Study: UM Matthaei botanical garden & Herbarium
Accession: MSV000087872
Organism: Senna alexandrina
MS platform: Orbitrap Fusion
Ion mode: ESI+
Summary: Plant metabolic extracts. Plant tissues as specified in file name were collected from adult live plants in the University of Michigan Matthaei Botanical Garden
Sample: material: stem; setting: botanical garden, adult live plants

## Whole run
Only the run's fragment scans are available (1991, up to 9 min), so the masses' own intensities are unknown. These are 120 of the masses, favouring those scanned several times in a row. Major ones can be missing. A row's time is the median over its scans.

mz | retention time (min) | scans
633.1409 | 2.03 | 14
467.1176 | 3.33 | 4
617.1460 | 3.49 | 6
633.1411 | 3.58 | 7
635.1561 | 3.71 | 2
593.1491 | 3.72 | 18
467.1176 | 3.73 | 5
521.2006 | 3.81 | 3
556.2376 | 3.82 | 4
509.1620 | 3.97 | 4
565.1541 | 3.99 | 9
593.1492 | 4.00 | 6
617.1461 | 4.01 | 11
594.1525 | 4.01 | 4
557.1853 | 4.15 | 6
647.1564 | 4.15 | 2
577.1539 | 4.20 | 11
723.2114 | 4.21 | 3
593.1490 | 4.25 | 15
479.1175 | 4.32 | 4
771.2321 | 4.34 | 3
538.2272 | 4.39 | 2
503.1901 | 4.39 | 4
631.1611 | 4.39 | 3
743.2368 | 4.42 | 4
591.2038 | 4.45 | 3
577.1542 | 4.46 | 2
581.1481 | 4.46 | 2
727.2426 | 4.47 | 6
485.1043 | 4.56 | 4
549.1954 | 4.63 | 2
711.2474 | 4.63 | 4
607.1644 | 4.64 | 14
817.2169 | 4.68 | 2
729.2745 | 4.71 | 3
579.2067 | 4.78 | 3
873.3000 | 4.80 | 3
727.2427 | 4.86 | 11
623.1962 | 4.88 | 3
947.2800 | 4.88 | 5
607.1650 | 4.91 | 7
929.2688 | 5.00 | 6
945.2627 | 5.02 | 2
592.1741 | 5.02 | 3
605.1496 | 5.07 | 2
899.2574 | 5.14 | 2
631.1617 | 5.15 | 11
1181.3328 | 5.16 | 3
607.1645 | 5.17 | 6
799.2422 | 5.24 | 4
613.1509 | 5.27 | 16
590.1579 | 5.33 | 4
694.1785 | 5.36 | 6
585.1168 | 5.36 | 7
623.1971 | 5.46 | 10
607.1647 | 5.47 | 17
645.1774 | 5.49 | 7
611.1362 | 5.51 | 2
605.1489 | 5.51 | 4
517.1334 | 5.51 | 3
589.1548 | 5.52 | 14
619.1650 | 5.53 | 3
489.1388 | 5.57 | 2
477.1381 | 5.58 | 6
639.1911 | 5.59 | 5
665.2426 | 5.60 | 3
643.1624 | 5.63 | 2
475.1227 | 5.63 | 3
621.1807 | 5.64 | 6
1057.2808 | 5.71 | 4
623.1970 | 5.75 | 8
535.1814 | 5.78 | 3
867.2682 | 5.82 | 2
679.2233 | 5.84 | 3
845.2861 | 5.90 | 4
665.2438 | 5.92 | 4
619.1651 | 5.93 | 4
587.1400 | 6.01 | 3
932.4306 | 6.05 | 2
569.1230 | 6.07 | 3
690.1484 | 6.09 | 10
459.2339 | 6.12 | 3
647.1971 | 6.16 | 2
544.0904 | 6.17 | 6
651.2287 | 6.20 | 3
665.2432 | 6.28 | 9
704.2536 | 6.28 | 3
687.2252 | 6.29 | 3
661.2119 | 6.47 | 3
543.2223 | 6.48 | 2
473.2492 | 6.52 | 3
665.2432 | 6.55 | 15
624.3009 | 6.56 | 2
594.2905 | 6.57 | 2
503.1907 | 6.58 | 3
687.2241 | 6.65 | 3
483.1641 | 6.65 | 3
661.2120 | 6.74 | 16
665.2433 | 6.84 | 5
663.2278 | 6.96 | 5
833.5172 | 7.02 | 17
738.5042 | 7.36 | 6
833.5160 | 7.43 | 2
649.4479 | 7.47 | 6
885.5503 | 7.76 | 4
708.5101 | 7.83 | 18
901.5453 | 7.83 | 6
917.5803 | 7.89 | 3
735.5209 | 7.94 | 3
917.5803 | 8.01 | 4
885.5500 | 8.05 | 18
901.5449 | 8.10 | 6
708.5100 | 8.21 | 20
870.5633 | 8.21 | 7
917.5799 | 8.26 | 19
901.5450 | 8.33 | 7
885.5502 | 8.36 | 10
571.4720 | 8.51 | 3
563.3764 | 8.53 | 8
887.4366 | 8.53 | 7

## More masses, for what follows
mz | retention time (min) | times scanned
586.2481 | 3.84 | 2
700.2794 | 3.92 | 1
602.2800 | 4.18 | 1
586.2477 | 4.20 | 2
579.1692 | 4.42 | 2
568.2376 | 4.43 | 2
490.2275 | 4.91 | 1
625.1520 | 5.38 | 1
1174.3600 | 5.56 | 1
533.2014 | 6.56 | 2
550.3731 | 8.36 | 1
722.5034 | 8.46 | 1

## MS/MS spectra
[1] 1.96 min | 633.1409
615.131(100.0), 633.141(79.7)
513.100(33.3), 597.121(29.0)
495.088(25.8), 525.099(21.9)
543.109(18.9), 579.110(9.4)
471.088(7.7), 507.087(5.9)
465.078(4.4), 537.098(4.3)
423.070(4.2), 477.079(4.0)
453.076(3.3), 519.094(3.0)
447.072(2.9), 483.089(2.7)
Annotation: [M+Na]+ of C27H30O16: Luteolin 6-C-glucoside 8-C-arabinoside, O=c1cc(-c2ccc(O)c(O)c2)oc2c(C3OC(CO)C(O)C(O)C3O)c(O)c(C3OC(CO)C(O)C(O)C3O)c(O)c12, or an isomer much like it. Class: Flavonoids.
Assigned peaks: 423.070 = C20H16NaO9+; 513.100 = C23H22NaO12+ (C4H8O4 lost); 615.131 = C27H28NaO15+ (H2O lost); 633.141 = precursor
Possible structures for C27H30O16 [M+Na]+ (probability): Luteolin 6-C-glucoside 8-C-arabinoside, O=c1cc(-c2ccc(O)c(O)c2)oc2c(C3OC(CO)C(O)C(O)C3O)c(O)c(C3OC(CO)C(O)C(O)C3O)c(O)c12 (42%); other (58%)

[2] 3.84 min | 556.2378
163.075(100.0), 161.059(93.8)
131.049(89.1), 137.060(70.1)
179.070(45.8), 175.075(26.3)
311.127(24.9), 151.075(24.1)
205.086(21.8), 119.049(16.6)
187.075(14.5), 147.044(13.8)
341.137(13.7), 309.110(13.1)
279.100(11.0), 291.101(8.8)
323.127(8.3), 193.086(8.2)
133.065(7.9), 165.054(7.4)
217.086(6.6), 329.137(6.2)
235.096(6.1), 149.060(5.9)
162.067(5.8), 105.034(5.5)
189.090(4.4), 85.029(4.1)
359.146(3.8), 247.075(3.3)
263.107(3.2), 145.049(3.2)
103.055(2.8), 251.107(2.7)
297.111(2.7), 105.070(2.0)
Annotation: Tentatively COc1cc(C(OC2OC(CO)C(O)C(O)C2O)C(CO)Oc2ccc(C=CCO)cc2OC)ccc1O or a related isomer (C26H34O12, [M+NH4]+).
Assigned peaks: 85.029 = C4H5O2+; 105.034 = C7H5O+; 119.049 = C8H7O+; 131.049 = C9H7O+; 133.065 = C9H9O+; 137.060 = C8H9O2+; 147.044 = C9H7O2+; 149.060 = C9H9O2+; 151.075 = C9H11O2+; 161.059 = C10H9O2+; 163.075 = C10H11O2+; 165.054 = C9H9O3+; 175.075 = C11H11O2+; 179.070 = C10H11O3+; 187.075 = C12H11O2+; 189.090 = C12H13O2+; 193.086 = C11H13O3+; 205.086 = C12H13O3+; 217.086 = C13H13O3+; 235.096 = C13H15O4+

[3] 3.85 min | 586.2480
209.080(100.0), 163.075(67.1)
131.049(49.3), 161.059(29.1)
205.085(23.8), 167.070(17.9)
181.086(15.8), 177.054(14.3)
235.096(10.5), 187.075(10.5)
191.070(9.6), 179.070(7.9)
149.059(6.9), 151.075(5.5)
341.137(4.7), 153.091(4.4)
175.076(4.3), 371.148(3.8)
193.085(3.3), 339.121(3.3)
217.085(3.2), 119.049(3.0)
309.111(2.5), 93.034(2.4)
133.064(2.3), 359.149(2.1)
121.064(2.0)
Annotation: Tentatively COc1cc(C=CCO)ccc1OC(CO)C(OC1OC(CO)C(O)C(O)C1O)c1cc(OC)c(O)c(OC)c1 or a related isomer (C27H36O13, [M+NH4]+).
Assigned peaks: 131.049 = C9H7O+; 149.059 = C9H9O2+; 151.075 = C9H11O2+; 153.091 = C9H13O2+; 161.059 = C10H9O2+; 163.075 = C10H11O2+; 167.070 = C9H11O3+; 175.076 = C11H11O2+; 177.054 = C10H9O3+; 179.070 = C10H11O3+; 181.086 = C10H13O3+; 187.075 = C12H11O2+; 191.070 = C11H11O3+; 205.085 = C12H13O3+; 209.080 = C11H13O4+
Possible structures for C27H36O13 [M+NH4]+ (probability): COc1cc(C=CCO)ccc1OC(CO)C(OC1OC(CO)C(O)C(O)C1O)c1cc(OC)c(O)c(OC)c1 (15%); COc1cc(C=CCO)ccc1OC(CO)C(O)c1cc(OC)c(OC2OC(CO)C(O)C(O)C2O)c(OC)c1 (7%); Guaiacylglycerol beta-sinapyl ether 7-O-glucoside, COc1cc(C(OC2OC(CO)C(O)C(O)C2O)C(CO)Oc2c(OC)cc(C=CCO)cc2OC)ccc1O (4%); Citrusin B, COc1cc(C(O)C(CO)Oc2c(OC)cc(C=CCO)cc2OC)ccc1OC1OC(CO)C(O)C(O)C1O (3%); other (71%)

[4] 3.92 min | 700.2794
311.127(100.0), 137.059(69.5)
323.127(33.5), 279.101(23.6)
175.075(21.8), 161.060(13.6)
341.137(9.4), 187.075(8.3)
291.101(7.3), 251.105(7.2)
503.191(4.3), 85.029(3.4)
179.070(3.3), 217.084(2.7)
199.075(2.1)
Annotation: Tentatively COc1cc(C2Oc3c(OC)cc(C=CCOC4OC(CO)C(O)C(O)C4O)cc3C2CO)ccc1OC1OC(CO)C(O)C(O)C1O or a related isomer (C32H42O16, [M+NH4]+). Class: 2-arylbenzofuran flavonoids.
Assigned peaks: 137.059 = C8H9O2+; 161.060 = C10H9O2+; 175.075 = C11H11O2+; 187.075 = C12H11O2+; 279.101 = C18H15O3+; 311.127 = C19H19O4+; 323.127 = C20H19O4+; 503.191 = C26H31O10+ (C6H15NO6 lost)

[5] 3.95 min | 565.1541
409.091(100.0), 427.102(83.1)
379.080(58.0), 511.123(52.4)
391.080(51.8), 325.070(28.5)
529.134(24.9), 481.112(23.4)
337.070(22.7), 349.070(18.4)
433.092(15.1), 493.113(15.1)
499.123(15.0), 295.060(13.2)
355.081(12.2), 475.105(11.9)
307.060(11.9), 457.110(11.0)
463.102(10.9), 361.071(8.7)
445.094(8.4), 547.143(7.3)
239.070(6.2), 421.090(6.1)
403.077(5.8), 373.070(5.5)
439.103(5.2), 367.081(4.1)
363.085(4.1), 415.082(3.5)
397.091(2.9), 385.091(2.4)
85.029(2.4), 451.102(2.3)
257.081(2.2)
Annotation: [M+H]+, C26H28O14, O=c1cc(-c2ccc(O)cc2)oc2c(C3OC(CO)C(O)C(O)C3O)c(O)c(C3OCC(O)C(O)C3O)c(O)c12, Isoschaftoside [level 2] Alternative with the same formula: Schaftoside (O=c1cc(-c2ccc(O)cc2)oc2c(C3OCC(O)C(O)C3O)c(O)c(C3OC(CO)C(O)C(O)C3O)c(O)c12). Compound class: Phenylpropanoids and polyketides > Flavonoids.
Assigned peaks: 295.060 = C17H11O5+; 307.060 = C18H11O5+; 325.070 = C18H13O6+; 337.070 = C19H13O6+; 355.081 = C19H15O7+; 367.081 = C20H15O7+ (C6H14O7 lost); 415.082 = C24H15O7+; 427.102 = C22H19O9+ (C4H10O5 lost); 433.092 = C24H17O8+; 439.103 = C23H19O9+; 463.102 = C25H19O9+; 481.112 = C25H21O10+; 493.113 = C26H21O10+; 499.123 = C25H23O11+; 511.123 = C26H23O11+ (3 H2O lost); 529.134 = C26H25O12+ (2 H2O lost)

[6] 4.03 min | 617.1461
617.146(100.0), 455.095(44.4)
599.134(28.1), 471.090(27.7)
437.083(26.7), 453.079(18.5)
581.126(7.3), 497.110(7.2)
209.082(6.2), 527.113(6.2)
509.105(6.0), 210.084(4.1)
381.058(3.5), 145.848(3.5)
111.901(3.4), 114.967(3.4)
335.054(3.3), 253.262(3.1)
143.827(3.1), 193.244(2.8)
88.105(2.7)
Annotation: [M+Na]+ of C27H30O15: Saponarin, O=c1cc(-c2ccc(O)cc2)oc2cc(OC3OC(CO)C(O)C(O)C3O)c(C3OC(CO)C(O)C(O)C3O)c(O)c12, or an isomer much like it. Class: Flavonoids.
Assigned peaks: 209.082 = C11H13O4+; 335.054 = C17H12NaO6+; 381.058 = C18H14NaO8+; 453.079 = C21H18NaO10+ (C6H12O5 lost); 455.095 = C21H20NaO10+ (C6H10O5 lost); 471.090 = C21H20NaO11+ (C6H10O4 lost); 509.105 = C24H22NaO11+ (C3H8O4 lost); 617.146 = precursor
Possible structures for C27H30O15 [M+Na]+ (probability): Saponarin, O=c1cc(-c2ccc(O)cc2)oc2cc(OC3OC(CO)C(O)C(O)C3O)c(C3OC(CO)C(O)C(O)C3O)c(O)c12 (37%); other (63%)

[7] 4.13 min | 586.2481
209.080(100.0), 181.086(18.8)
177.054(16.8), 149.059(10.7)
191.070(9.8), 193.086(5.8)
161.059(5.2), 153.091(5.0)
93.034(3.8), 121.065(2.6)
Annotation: Tentatively Citrusin B, COc1cc(C(O)C(CO)Oc2c(OC)cc(C=CCO)cc2OC)ccc1OC1OC(CO)C(O)C(O)C1O or a related isomer (C27H36O13, [M+NH4]+).
Assigned peaks: 149.059 = C9H9O2+; 153.091 = C9H13O2+; 161.059 = C10H9O2+; 177.054 = C10H9O3+; 181.086 = C10H13O3+; 191.070 = C11H11O3+; 193.086 = C11H13O3+; 209.080 = C11H13O4+
Possible structures for C27H36O13 [M+NH4]+ (probability): Citrusin B, COc1cc(C(O)C(CO)Oc2c(OC)cc(C=CCO)cc2OC)ccc1OC1OC(CO)C(O)C(O)C1O (30%); Guaiacylglycerol beta-sinapyl ether 7-O-glucoside, COc1cc(C(OC2OC(CO)C(O)C(O)C2O)C(CO)Oc2c(OC)cc(C=CCO)cc2OC)ccc1O (11%); COc1cc(C(O)C(CO)Oc2c(OC)cc(C=CCOC3OC(CO)C(O)C(O)C3O)cc2OC)ccc1O (3%); other (56%)

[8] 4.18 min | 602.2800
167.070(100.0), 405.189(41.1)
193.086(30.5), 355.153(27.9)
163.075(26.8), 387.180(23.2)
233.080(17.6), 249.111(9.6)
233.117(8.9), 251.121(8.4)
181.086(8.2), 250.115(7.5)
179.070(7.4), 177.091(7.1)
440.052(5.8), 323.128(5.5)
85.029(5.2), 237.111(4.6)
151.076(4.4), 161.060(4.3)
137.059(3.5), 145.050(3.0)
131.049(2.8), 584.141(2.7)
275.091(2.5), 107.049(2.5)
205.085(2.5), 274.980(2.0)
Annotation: Tentatively COc1cc(CC(CO)C(COC2OC(CO)C(O)C(O)C2O)Cc2cc(OC)c(O)c(OC)c2)cc(OC)c1O or a related isomer (C28H40O13, [M+NH4]+). Class: Lignan glycosides.
Assigned peaks: 85.029 = C4H5O2+; 151.076 = C9H11O2+; 161.060 = C10H9O2+; 163.075 = C10H11O2+; 167.070 = C9H11O3+; 177.091 = C11H13O2+; 179.070 = C10H11O3+; 181.086 = C10H13O3+; 193.086 = C11H13O3+; 233.080 = C13H13O4+; 233.117 = C14H17O3+; 249.111 = C14H17O4+; 323.128 = C20H19O4+
Possible structures for C28H40O13 [M+NH4]+ (probability): COc1cc(CC(CO)C(COC2OC(CO)C(O)C(O)C2O)Cc2cc(OC)c(O)c(OC)c2)cc(OC)c1O (23%); COCC(Cc1cc(OC)c(O)c(OC)c1)C(COC1OC(CO)C(O)C(O)C1O)Cc1cc(O)c(O)c(OC)c1 (4%); COc1cc(CC(CO)C(CO)Cc2cc(OC)c(OC3OC(CO)C(O)C(O)C3O)c(OC)c2)cc(OC)c1O (3%); other (70%)

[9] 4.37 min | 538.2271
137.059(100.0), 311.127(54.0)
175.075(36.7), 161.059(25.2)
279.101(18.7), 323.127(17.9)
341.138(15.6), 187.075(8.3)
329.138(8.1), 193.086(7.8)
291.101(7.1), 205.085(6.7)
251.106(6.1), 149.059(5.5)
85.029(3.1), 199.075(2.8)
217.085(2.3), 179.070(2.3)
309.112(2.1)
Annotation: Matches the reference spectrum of Dehydrodiconiferyl alcohol 4-O-beta-D-glucopyranoside. Formula C26H32O11, ion [M+NH4]+, structure OCC=Cc1cc(OC)c2c(c1)C(CO)C(c1ccc(OC3OC(CO)C(O)C(O)C3O)c(OC)c1)O2. No standard was run, so an isomer is possible. (2-arylbenzofuran flavonoids).
Assigned peaks: 85.029 = C4H5O2+; 137.059 = C8H9O2+; 149.059 = C9H9O2+; 161.059 = C10H9O2+; 175.075 = C11H11O2+; 187.075 = C12H11O2+; 193.086 = C11H13O3+; 199.075 = C13H11O2+; 205.085 = C12H13O3+; 217.085 = C13H13O3+; 279.101 = C18H15O3+; 311.127 = C19H19O4+; 329.138 = C19H21O5+

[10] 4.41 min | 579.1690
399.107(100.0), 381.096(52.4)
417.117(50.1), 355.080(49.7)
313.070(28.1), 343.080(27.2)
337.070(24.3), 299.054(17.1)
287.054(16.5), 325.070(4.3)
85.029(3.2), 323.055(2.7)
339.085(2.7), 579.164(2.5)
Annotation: Tentatively Farobin a, CC1OC(c2c(OC3OC(CO)C(O)C(O)C3O)cc3oc(-c4ccc(O)c(O)c4)cc(=O)c3c2O)CC(O)C1O or a related isomer (C27H30O14, [M+H]+).

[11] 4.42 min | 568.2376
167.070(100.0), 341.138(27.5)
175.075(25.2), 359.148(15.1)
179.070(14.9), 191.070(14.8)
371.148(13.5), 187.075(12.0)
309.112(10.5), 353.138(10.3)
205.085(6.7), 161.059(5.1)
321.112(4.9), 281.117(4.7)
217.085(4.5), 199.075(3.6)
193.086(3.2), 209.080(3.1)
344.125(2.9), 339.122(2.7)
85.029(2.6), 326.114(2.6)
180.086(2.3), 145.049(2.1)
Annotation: Tentatively Scorzonoside, COc1cc(C2Oc3c(OC)cc(C=CCO)cc3C2CO)cc(OC)c1OC1OC(CO)C(O)C(O)C1O or a related isomer (C27H34O12, [M+NH4]+). Class: 2-arylbenzofuran flavonoids.
Assigned peaks: 161.059 = C10H9O2+; 167.070 = C9H11O3+; 175.075 = C11H11O2+; 179.070 = C10H11O3+; 187.075 = C12H11O2+; 191.070 = C11H11O3+; 205.085 = C12H13O3+; 217.085 = C13H13O3+; 281.117 = C18H17O3+; 309.112 = C19H17O4+; 371.148 = C21H23O6+ (C6H15NO6 lost)
Possible structures for C27H34O12 [M+NH4]+ (probability): Scorzonoside, COc1cc(C2Oc3c(OC)cc(C=CCO)cc3C2CO)cc(OC)c1OC1OC(CO)C(O)C(O)C1O (13%); COc1cc(C2Oc3c(OC)cc(C=CCO)cc3C2COC2OC(CO)C(O)C(O)C2O)cc(OC)c1O (4%); other (83%)

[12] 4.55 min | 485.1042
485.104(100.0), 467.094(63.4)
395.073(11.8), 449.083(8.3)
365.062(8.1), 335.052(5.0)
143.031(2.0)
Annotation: Likely Isoscoparin, COc1cc(-c2cc(=O)c3c(O)c(C4OC(CO)C(O)C(O)C4O)c(O)cc3o2)ccc1O or a close isomer (C22H22O11, [M+Na]+).
Assigned peaks: 335.052 = C17H12NaO6+ (C5H10O5 lost); 467.094 = C22H20NaO10+ (H2O lost); 485.104 = precursor
Possible structures for C22H22O11 [M+Na]+ (probability): Isoscoparin, COc1cc(-c2cc(=O)c3c(O)c(C4OC(CO)C(O)C(O)C4O)c(O)cc3o2)ccc1O (9%); Swertiajaponin, COc1cc2oc(-c3ccc(O)c(O)c3)cc(=O)c2c(O)c1C1OC(CO)C(O)C(O)C1O (4%); other (87%)

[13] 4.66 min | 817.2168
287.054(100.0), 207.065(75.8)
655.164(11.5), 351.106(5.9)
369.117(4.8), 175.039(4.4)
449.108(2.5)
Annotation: Tentatively COc1cc(C=CC(=O)OCC2OC(Oc3cc(O)c4c(=O)c(OC5OC(CO)C(O)C(O)C5O)c(-c5ccc(O)cc5)oc4c3)C(O)C(O)C2O)cc(OC)c1O or a related isomer (C38H40O20, [M+H]+).
Assigned peaks: 175.039 = C10H7O3+; 207.065 = C11H11O4+; 287.054 = C15H11O6+
Possible structures for C38H40O20 [M+H]+ (probability): COc1cc(C=CC(=O)OCC2OC(Oc3cc(O)c4c(=O)c(OC5OC(CO)C(O)C(O)C5O)c(-c5ccc(O)cc5)oc4c3)C(O)C(O)C2O)cc(OC)c1O (24%); COc1cc(C=CC(=O)OCC2OC(Oc3ccc(-c4oc5cc(O)cc(O)c5c(=O)c4OC4OC(CO)C(O)C(O)C4O)cc3)C(O)C(O)C2O)cc(OC)c1O (13%); COc1cc(C=CC(=O)OC2C(COC3OC(CO)C(O)C(O)C3O)OC(Oc3cc4c(O)cc(=O)cc-4oc3-c3ccc(O)c(O)c3)C(O)C2O)cc(OC)c1O (10%); COc1cc(C=CC(=O)OCC2OC(Oc3c(-c4ccc(O)cc4)oc4cc(OC5OC(CO)C(O)C(O)C5O)cc(O)c4c3=O)C(O)C(O)C2O)cc(OC)c1O (9%); COc1cc(C=CC(=O)OC2C(Oc3c(-c4ccc(OC5OC(CO)C(O)C(O)C5O)cc4)oc4cc(O)cc(O)c4c3=O)OC(CO)C(O)C2O)cc(OC)c1O (5%); other (39%)

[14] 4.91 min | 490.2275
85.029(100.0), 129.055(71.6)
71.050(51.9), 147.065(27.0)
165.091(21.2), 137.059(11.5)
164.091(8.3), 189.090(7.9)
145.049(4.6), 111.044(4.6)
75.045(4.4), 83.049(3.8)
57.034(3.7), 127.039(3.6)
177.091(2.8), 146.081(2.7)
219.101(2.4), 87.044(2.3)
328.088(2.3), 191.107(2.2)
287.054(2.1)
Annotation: Tentatively Eugenol rutinoside, C=CCc1ccc(OC2OC(COC3OC(C)C(O)C(O)C3O)C(O)C(O)C2O)c(OC)c1 or a related isomer (C22H32O11, [M+NH4]+).
Assigned peaks: 71.050 = C4H7O+; 75.045 = C3H7O2+; 85.029 = C4H5O2+; 111.044 = C6H7O2+; 129.055 = C6H9O3+; 137.059 = C8H9O2+; 145.049 = C6H9O4+; 147.065 = C6H11O4+; 164.091 = C6H14NO4+; 165.091 = C10H13O2+; 189.090 = C12H13O2+
Possible structures for C22H32O11 [M+NH4]+ (probability): Eugenol rutinoside, C=CCc1ccc(OC2OC(COC3OC(C)C(O)C(O)C3O)C(O)C(O)C2O)c(OC)c1 (35%); other (65%)

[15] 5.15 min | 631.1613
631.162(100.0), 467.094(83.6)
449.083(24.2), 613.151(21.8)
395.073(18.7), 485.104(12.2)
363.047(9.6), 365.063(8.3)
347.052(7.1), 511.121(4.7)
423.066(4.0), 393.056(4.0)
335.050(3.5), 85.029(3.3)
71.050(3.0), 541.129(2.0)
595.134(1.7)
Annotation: Tentatively COc1cc(-c2cc(=O)c3c(O)c(C4OC(CO)C(O)C(O)C4OC4OC(C)C(O)C(O)C4O)c(O)cc3o2)ccc1O or a related isomer (C28H32O15, [M+Na]+). Class: Flavonoids.
Assigned peaks: 347.052 = C18H12NaO6+; 363.047 = C18H12NaO7+; 365.063 = C18H14NaO7+; 395.073 = C19H16NaO8+; 449.083 = C22H18NaO9+ (C6H14O6 lost); 467.094 = C22H20NaO10+ (C6H12O5 lost); 511.121 = C24H24NaO11+ (C4H8O4 lost); 631.162 = precursor

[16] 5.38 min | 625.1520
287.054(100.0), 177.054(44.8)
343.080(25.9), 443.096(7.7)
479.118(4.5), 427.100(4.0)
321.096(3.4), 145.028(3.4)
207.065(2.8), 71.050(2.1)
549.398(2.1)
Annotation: Tentatively COc1cc(C=CC(=O)OCC2OC(Oc3cc(O)c4c(=O)cc(-c5ccc(O)c(O)c5)oc4c3)C(O)C(O)C2O)ccc1O or a related isomer (C31H28O14, [M+H]+).
Assigned peaks: 177.054 = C10H9O3+; 287.054 = C15H11O6+; 479.118 = C22H23O12+ (C9H6O2 lost)

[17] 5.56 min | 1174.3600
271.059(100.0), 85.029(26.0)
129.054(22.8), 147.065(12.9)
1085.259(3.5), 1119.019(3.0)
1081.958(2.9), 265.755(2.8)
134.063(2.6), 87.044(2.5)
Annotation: Tentatively Rhoifolin, CC1OC(OC2C(Oc3cc(O)c4c(=O)cc(-c5ccc(O)cc5)oc4c3)OC(CO)C(O)C2O)C(O)C(O)C1O or a related isomer (C27H30O14, [2M+NH4]+). Another ion of the same compound would help confirm this.
Assigned peaks: 85.029 = C4H5O2+; 129.054 = C6H9O3+; 147.065 = C6H11O4+; 271.059 = C15H11O5+

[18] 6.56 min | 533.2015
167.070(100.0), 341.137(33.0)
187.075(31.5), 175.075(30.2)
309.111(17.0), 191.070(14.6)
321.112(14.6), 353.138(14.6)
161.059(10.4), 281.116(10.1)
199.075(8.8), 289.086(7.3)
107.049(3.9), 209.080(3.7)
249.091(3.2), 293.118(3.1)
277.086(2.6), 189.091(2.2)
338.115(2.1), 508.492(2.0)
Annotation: Tentatively COc1cc(C2Oc3c(OC)cc(C=CCO)cc3C2COC2OC(CO)C(O)C(O)C2O)cc(OC)c1O or a related isomer (C27H34O12, [M+H-H2O]+). Class: 2-arylbenzofuran flavonoids.
Assigned peaks: 161.059 = C10H9O2+; 167.070 = C9H11O3+; 175.075 = C11H11O2+; 187.075 = C12H11O2+; 191.070 = C11H11O3+; 289.086 = C19H13O3+; 321.112 = C20H17O4+; 353.138 = C21H21O5+ (C6H12O6 lost)

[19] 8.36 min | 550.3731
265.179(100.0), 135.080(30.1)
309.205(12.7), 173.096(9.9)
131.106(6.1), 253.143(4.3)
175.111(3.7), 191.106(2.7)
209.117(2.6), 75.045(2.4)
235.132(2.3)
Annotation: [M+NH4]+ of C31H48O7; best candidate, uncertain: CCCCOCCOCC(O)COc1ccc(C(C)(C)c2ccc(OCC(O)COCCCC)cc2)cc1.
Assigned peaks: 131.106 = C7H15O2+; 135.080 = C9H11O+; 173.096 = C12H13O+; 253.143 = C14H21O4+; 265.179 = C16H25O3+; 309.205 = C18H29O4+
Possible structures for C31H48O7 [M+NH4]+ (probability): CCCCOCCOCC(O)COc1ccc(C(C)(C)c2ccc(OCC(O)COCCCC)cc2)cc1 (65%); CC(C)COCCOCC(O)COc1ccc(C(C)(C)c2ccc(OCC(O)COCC(C)C)cc2)cc1 (in silico) (3%); other (32%)

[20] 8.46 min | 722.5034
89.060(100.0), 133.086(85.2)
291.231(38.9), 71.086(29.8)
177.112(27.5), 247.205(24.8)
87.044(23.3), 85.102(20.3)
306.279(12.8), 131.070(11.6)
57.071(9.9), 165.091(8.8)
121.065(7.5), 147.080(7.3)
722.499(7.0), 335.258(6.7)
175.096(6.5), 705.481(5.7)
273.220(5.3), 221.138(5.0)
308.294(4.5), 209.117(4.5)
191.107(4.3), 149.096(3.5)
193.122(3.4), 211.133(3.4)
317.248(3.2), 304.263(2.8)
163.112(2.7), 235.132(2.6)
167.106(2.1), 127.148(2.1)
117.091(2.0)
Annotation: Tentatively CCCCCCCCCc1ccc(OCCOCCOCCOCCOCCOCCOCCOCCOCCOCCOCCO)cc1 or a related isomer (C37H68O12, [M+NH4]+).
Assigned peaks: 57.071 = C4H9+; 71.086 = C5H11+; 85.102 = C6H13+; 87.044 = C4H7O2+; 89.060 = C4H9O2+; 121.065 = C8H9O+; 131.070 = C6H11O3+; 133.086 = C6H13O3+; 147.080 = C10H11O+; 165.091 = C10H13O2+; 175.096 = C8H15O4+; 177.112 = C8H17O4+; 191.107 = C12H15O2+; 209.117 = C12H17O3+; 221.138 = C10H21O5+; 247.205 = C17H27O+; 291.231 = C19H31O2+; 306.279 = C20H36NO+; 308.294 = C20H38NO+; 335.258 = C21H35O3+; 705.481 = C37H69O12+ (NH3 lost); 722.499 = precursor
Possible structures for C37H68O12 [M+NH4]+ (probability): CCCCCCCCCc1ccc(OCCOCCOCCOCCOCCOCCOCCOCCOCCOCCOCCO)cc1 (37%); CCCCCCC(C)(C)c1ccc(OCCOCCOCCOCCOCCOCCOCCOCCOCCOCCOCCO)cc1 (11%); CCC(C)CCC(CC)c1ccc(OCCOCCOCCOCCOCCOCCOCCOCCOCCOCCOCCO)cc1 (6%); other (46%)

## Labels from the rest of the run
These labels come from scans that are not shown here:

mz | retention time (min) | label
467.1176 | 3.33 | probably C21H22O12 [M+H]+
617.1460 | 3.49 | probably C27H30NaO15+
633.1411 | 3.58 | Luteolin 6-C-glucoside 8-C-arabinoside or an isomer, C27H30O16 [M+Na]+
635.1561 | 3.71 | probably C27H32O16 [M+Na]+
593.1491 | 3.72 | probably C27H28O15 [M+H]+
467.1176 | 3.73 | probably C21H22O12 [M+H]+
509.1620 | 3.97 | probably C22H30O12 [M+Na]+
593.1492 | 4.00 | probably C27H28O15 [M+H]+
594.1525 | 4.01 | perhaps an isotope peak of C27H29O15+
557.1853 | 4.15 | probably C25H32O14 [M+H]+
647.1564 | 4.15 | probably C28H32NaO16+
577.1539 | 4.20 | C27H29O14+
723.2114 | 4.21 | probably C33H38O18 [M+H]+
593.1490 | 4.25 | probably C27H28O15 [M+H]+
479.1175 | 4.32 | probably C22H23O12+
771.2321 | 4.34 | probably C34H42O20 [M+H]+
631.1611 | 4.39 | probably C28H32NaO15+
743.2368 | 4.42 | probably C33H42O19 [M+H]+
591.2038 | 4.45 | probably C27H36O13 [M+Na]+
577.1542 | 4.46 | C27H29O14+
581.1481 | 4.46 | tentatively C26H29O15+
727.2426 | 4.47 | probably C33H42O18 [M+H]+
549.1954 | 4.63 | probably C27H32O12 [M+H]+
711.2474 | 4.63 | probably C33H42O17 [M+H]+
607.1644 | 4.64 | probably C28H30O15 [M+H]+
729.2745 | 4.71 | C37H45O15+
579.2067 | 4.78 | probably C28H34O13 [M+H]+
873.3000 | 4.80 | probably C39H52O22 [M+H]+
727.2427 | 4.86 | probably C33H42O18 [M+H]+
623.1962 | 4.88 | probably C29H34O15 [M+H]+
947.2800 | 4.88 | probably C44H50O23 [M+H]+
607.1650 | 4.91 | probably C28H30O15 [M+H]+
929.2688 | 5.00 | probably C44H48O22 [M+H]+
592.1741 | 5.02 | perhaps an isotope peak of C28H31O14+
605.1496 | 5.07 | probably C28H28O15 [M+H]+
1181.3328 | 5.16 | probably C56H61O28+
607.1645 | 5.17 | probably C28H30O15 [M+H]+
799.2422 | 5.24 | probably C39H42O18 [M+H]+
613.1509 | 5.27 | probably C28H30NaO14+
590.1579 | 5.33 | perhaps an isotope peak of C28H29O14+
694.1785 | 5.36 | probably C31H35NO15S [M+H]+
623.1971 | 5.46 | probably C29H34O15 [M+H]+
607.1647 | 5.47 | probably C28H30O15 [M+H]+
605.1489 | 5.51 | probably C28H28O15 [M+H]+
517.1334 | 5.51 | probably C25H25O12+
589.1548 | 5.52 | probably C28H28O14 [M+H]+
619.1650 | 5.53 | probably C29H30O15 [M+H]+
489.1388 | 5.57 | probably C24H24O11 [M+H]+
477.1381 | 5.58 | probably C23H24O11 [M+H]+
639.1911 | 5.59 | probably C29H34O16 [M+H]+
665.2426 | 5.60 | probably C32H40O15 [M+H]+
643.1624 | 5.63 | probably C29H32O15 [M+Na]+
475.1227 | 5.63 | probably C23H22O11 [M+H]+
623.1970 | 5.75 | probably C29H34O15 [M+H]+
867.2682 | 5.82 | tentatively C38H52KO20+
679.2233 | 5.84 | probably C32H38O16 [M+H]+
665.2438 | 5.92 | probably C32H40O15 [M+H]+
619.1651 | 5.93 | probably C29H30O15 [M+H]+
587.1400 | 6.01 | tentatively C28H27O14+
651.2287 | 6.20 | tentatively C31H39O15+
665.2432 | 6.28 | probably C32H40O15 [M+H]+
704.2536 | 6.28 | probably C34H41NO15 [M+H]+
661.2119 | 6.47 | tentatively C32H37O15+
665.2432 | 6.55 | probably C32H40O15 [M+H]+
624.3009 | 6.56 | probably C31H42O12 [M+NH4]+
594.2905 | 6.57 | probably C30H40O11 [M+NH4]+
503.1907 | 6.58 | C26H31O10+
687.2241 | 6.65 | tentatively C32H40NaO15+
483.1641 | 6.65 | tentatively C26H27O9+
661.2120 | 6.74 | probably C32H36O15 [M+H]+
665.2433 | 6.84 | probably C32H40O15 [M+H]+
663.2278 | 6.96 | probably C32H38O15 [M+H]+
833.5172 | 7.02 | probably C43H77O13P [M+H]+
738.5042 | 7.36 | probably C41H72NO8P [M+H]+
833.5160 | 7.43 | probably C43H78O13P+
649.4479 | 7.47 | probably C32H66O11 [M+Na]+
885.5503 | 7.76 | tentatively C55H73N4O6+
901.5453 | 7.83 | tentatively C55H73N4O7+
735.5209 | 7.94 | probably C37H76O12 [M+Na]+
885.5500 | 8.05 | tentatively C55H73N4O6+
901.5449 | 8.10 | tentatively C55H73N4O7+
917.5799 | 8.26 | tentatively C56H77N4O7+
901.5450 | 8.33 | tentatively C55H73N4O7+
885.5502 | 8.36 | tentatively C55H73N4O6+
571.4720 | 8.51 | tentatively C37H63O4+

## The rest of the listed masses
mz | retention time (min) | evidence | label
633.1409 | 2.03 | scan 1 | Luteolin 6-C-glucoside 8-C-arabinoside or an isomer, C27H30O16 [M+Na]+
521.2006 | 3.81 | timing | probably [M+H-H2O]+ of the molecule that gives 556.2376 (C26H34O12)
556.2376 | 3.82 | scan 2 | tentatively COc1cc(C(OC2OC(CO)C(O)C(O)C2O)C(CO)Oc2ccc(C=CCO)cc2OC)ccc1O or an isomer, C26H34O12 [M+NH4]+
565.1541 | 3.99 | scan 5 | putatively Isoschaftoside or an isomer, C26H28O14 [M+H]+
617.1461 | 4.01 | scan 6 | Saponarin or an isomer, C27H30O15 [M+Na]+
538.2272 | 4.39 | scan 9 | putatively Dehydrodiconiferyl alcohol 4-O-beta-D-glucopyranoside or an isomer, C26H32O11 [M+NH4]+
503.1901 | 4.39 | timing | probably [M+H-H2O]+ of the molecule that gives 538.2272 (C26H32O11)
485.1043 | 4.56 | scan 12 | likely Isoscoparin or an isomer, C22H22O11 [M+Na]+
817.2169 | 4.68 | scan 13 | tentatively COc1cc(C=CC(=O)OCC2OC(Oc3cc(O)c4c(=O)c(OC5OC(CO)C(O)C(O)C5O)c(-c5ccc(O)cc5)oc4c3)C(O)C(O)C2O)cc(OC)c1O or an isomer, C38H40O20 [M+H]+
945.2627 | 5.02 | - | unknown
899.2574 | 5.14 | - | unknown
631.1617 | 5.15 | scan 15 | tentatively COc1cc(-c2cc(=O)c3c(O)c(C4OC(CO)C(O)C(O)C4OC4OC(C)C(O)C(O)C4O)c(O)cc3o2)ccc1O or an isomer, C28H32O15 [M+Na]+
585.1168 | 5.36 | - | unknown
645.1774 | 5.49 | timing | probably [M+Na]+ of the molecule that gives 623.1971 (C29H34O15)
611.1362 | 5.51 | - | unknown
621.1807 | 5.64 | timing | probably [M+H-H2O]+ of the molecule that gives 639.1911 (C29H34O16)
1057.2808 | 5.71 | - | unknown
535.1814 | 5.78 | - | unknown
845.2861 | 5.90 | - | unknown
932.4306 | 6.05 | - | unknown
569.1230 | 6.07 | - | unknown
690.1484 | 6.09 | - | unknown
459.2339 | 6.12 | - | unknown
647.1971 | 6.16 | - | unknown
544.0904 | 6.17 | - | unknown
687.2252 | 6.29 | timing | probably [M+Na]+ of the molecule that gives 665.2432 (C32H40O15)
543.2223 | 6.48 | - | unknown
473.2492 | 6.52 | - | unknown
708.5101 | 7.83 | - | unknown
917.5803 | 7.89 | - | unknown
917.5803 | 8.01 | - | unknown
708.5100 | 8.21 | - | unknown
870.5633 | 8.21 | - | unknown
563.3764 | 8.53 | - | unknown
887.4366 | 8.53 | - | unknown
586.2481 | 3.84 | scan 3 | tentatively COc1cc(C=CCO)ccc1OC(CO)C(OC1OC(CO)C(O)C(O)C1O)c1cc(OC)c(O)c(OC)c1 or an isomer, C27H36O13 [M+NH4]+
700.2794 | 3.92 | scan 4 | tentatively COc1cc(C2Oc3c(OC)cc(C=CCOC4OC(CO)C(O)C(O)C4O)cc3C2CO)ccc1OC1OC(CO)C(O)C(O)C1O or an isomer, C32H42O16 [M+NH4]+
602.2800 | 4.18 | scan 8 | tentatively COc1cc(CC(CO)C(COC2OC(CO)C(O)C(O)C2O)Cc2cc(OC)c(O)c(OC)c2)cc(OC)c1O or an isomer, C28H40O13 [M+NH4]+
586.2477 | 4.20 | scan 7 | tentatively Citrusin B or an isomer, C27H36O13 [M+NH4]+
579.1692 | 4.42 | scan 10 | tentatively Farobin a or an isomer, C27H30O14 [M+H]+
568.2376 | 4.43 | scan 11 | tentatively Scorzonoside or an isomer, C27H34O12 [M+NH4]+
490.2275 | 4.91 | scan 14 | tentatively Eugenol rutinoside or an isomer, C22H32O11 [M+NH4]+
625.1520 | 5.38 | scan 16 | tentatively COc1cc(C=CC(=O)OCC2OC(Oc3cc(O)c4c(=O)cc(-c5ccc(O)c(O)c5)oc4c3)C(O)C(O)C2O)ccc1O or an isomer, C31H28O14 [M+H]+
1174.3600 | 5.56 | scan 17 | tentatively Rhoifolin or an isomer, C27H30O14 [2M+NH4]+
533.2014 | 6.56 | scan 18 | tentatively COc1cc(C2Oc3c(OC)cc(C=CCO)cc3C2COC2OC(CO)C(O)C(O)C2O)cc(OC)c1O or an isomer, C27H34O12 [M+H-H2O]+
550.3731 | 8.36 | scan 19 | tentatively CCCCOCCOCC(O)COc1ccc(C(C)(C)c2ccc(OCC(O)COCCCC)cc2)cc1, C31H48O7 [M+NH4]+, usually a lab contaminant
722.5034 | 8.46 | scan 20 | tentatively CCCCCCCCCc1ccc(OCCOCCOCCOCCOCCOCCOCCOCCOCCOCCOCCO)cc1 or an isomer, C37H68O12 [M+NH4]+, usually a lab contaminant

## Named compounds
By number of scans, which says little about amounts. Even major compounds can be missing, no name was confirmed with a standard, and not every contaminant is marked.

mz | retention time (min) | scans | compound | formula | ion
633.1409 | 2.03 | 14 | Luteolin 6-C-glucoside 8-C-arabinoside or an isomer | C27H30O16 | [M+Na]+
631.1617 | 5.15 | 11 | tentatively COc1cc(-c2cc(=O)c3c(O)c(C4OC(CO)C(O)C(O)C4OC4OC(C)C(O)C(O)C4O)c(O)cc3o2)ccc1O or an isomer | C28H32O15 | [M+Na]+
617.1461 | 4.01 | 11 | Saponarin or an isomer | C27H30O15 | [M+Na]+
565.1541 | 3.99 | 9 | putatively Isoschaftoside or an isomer | C26H28O14 | [M+H]+
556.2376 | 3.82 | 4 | tentatively COc1cc(C(OC2OC(CO)C(O)C(O)C2O)C(CO)Oc2ccc(C=CCO)cc2OC)ccc1O or an isomer | C26H34O12 | [M+NH4]+
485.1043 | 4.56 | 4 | likely Isoscoparin or an isomer | C22H22O11 | [M+Na]+
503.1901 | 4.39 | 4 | putatively Dehydrodiconiferyl alcohol 4-O-beta-D-glucopyranoside or an isomer | C26H32O11 | probably [M+H-H2O]+
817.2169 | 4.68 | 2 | tentatively COc1cc(C=CC(=O)OCC2OC(Oc3cc(O)c4c(=O)c(OC5OC(CO)C(O)C(O)C5O)c(-c5ccc(O)cc5)oc4c3)C(O)C(O)C2O)cc(OC)c1O or an isomer | C38H40O20 | [M+H]+
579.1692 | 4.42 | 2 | tentatively Farobin a or an isomer | C27H30O14 | [M+H]+
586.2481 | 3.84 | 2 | tentatively COc1cc(C=CCO)ccc1OC(CO)C(OC1OC(CO)C(O)C(O)C1O)c1cc(OC)c(O)c(OC)c1 or an isomer | C27H36O13 | [M+NH4]+
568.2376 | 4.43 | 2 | tentatively Scorzonoside or an isomer | C27H34O12 | [M+NH4]+
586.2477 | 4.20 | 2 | tentatively Citrusin B or an isomer | C27H36O13 | [M+NH4]+
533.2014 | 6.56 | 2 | tentatively COc1cc(C2Oc3c(OC)cc(C=CCO)cc3C2COC2OC(CO)C(O)C(O)C2O)cc(OC)c1O or an isomer | C27H34O12 | [M+H-H2O]+
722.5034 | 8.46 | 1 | tentatively CCCCCCCCCc1ccc(OCCOCCOCCOCCOCCOCCOCCOCCOCCOCCOCCO)cc1 or an isomer, usually a lab contaminant | C37H68O12 | [M+NH4]+
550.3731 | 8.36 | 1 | tentatively CCCCOCCOCC(O)COc1ccc(C(C)(C)c2ccc(OCC(O)COCCCC)cc2)cc1, usually a lab contaminant | C31H48O7 | [M+NH4]+
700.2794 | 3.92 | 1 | tentatively COc1cc(C2Oc3c(OC)cc(C=CCOC4OC(CO)C(O)C(O)C4O)cc3C2CO)ccc1OC1OC(CO)C(O)C(O)C1O or an isomer | C32H42O16 | [M+NH4]+
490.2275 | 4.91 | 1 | tentatively Eugenol rutinoside or an isomer | C22H32O11 | [M+NH4]+
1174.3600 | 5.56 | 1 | tentatively Rhoifolin or an isomer | C27H30O14 | [2M+NH4]+
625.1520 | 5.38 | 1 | tentatively COc1cc(C=CC(=O)OCC2OC(Oc3cc(O)c4c(=O)cc(-c5ccc(O)c(O)c5)oc4c3)C(O)C(O)C2O)ccc1O or an isomer | C31H28O14 | [M+H]+
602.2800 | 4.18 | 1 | tentatively COc1cc(CC(CO)C(COC2OC(CO)C(O)C(O)C2O)Cc2cc(OC)c(O)c(OC)c2)cc(OC)c1O or an isomer | C28H40O13 | [M+NH4]+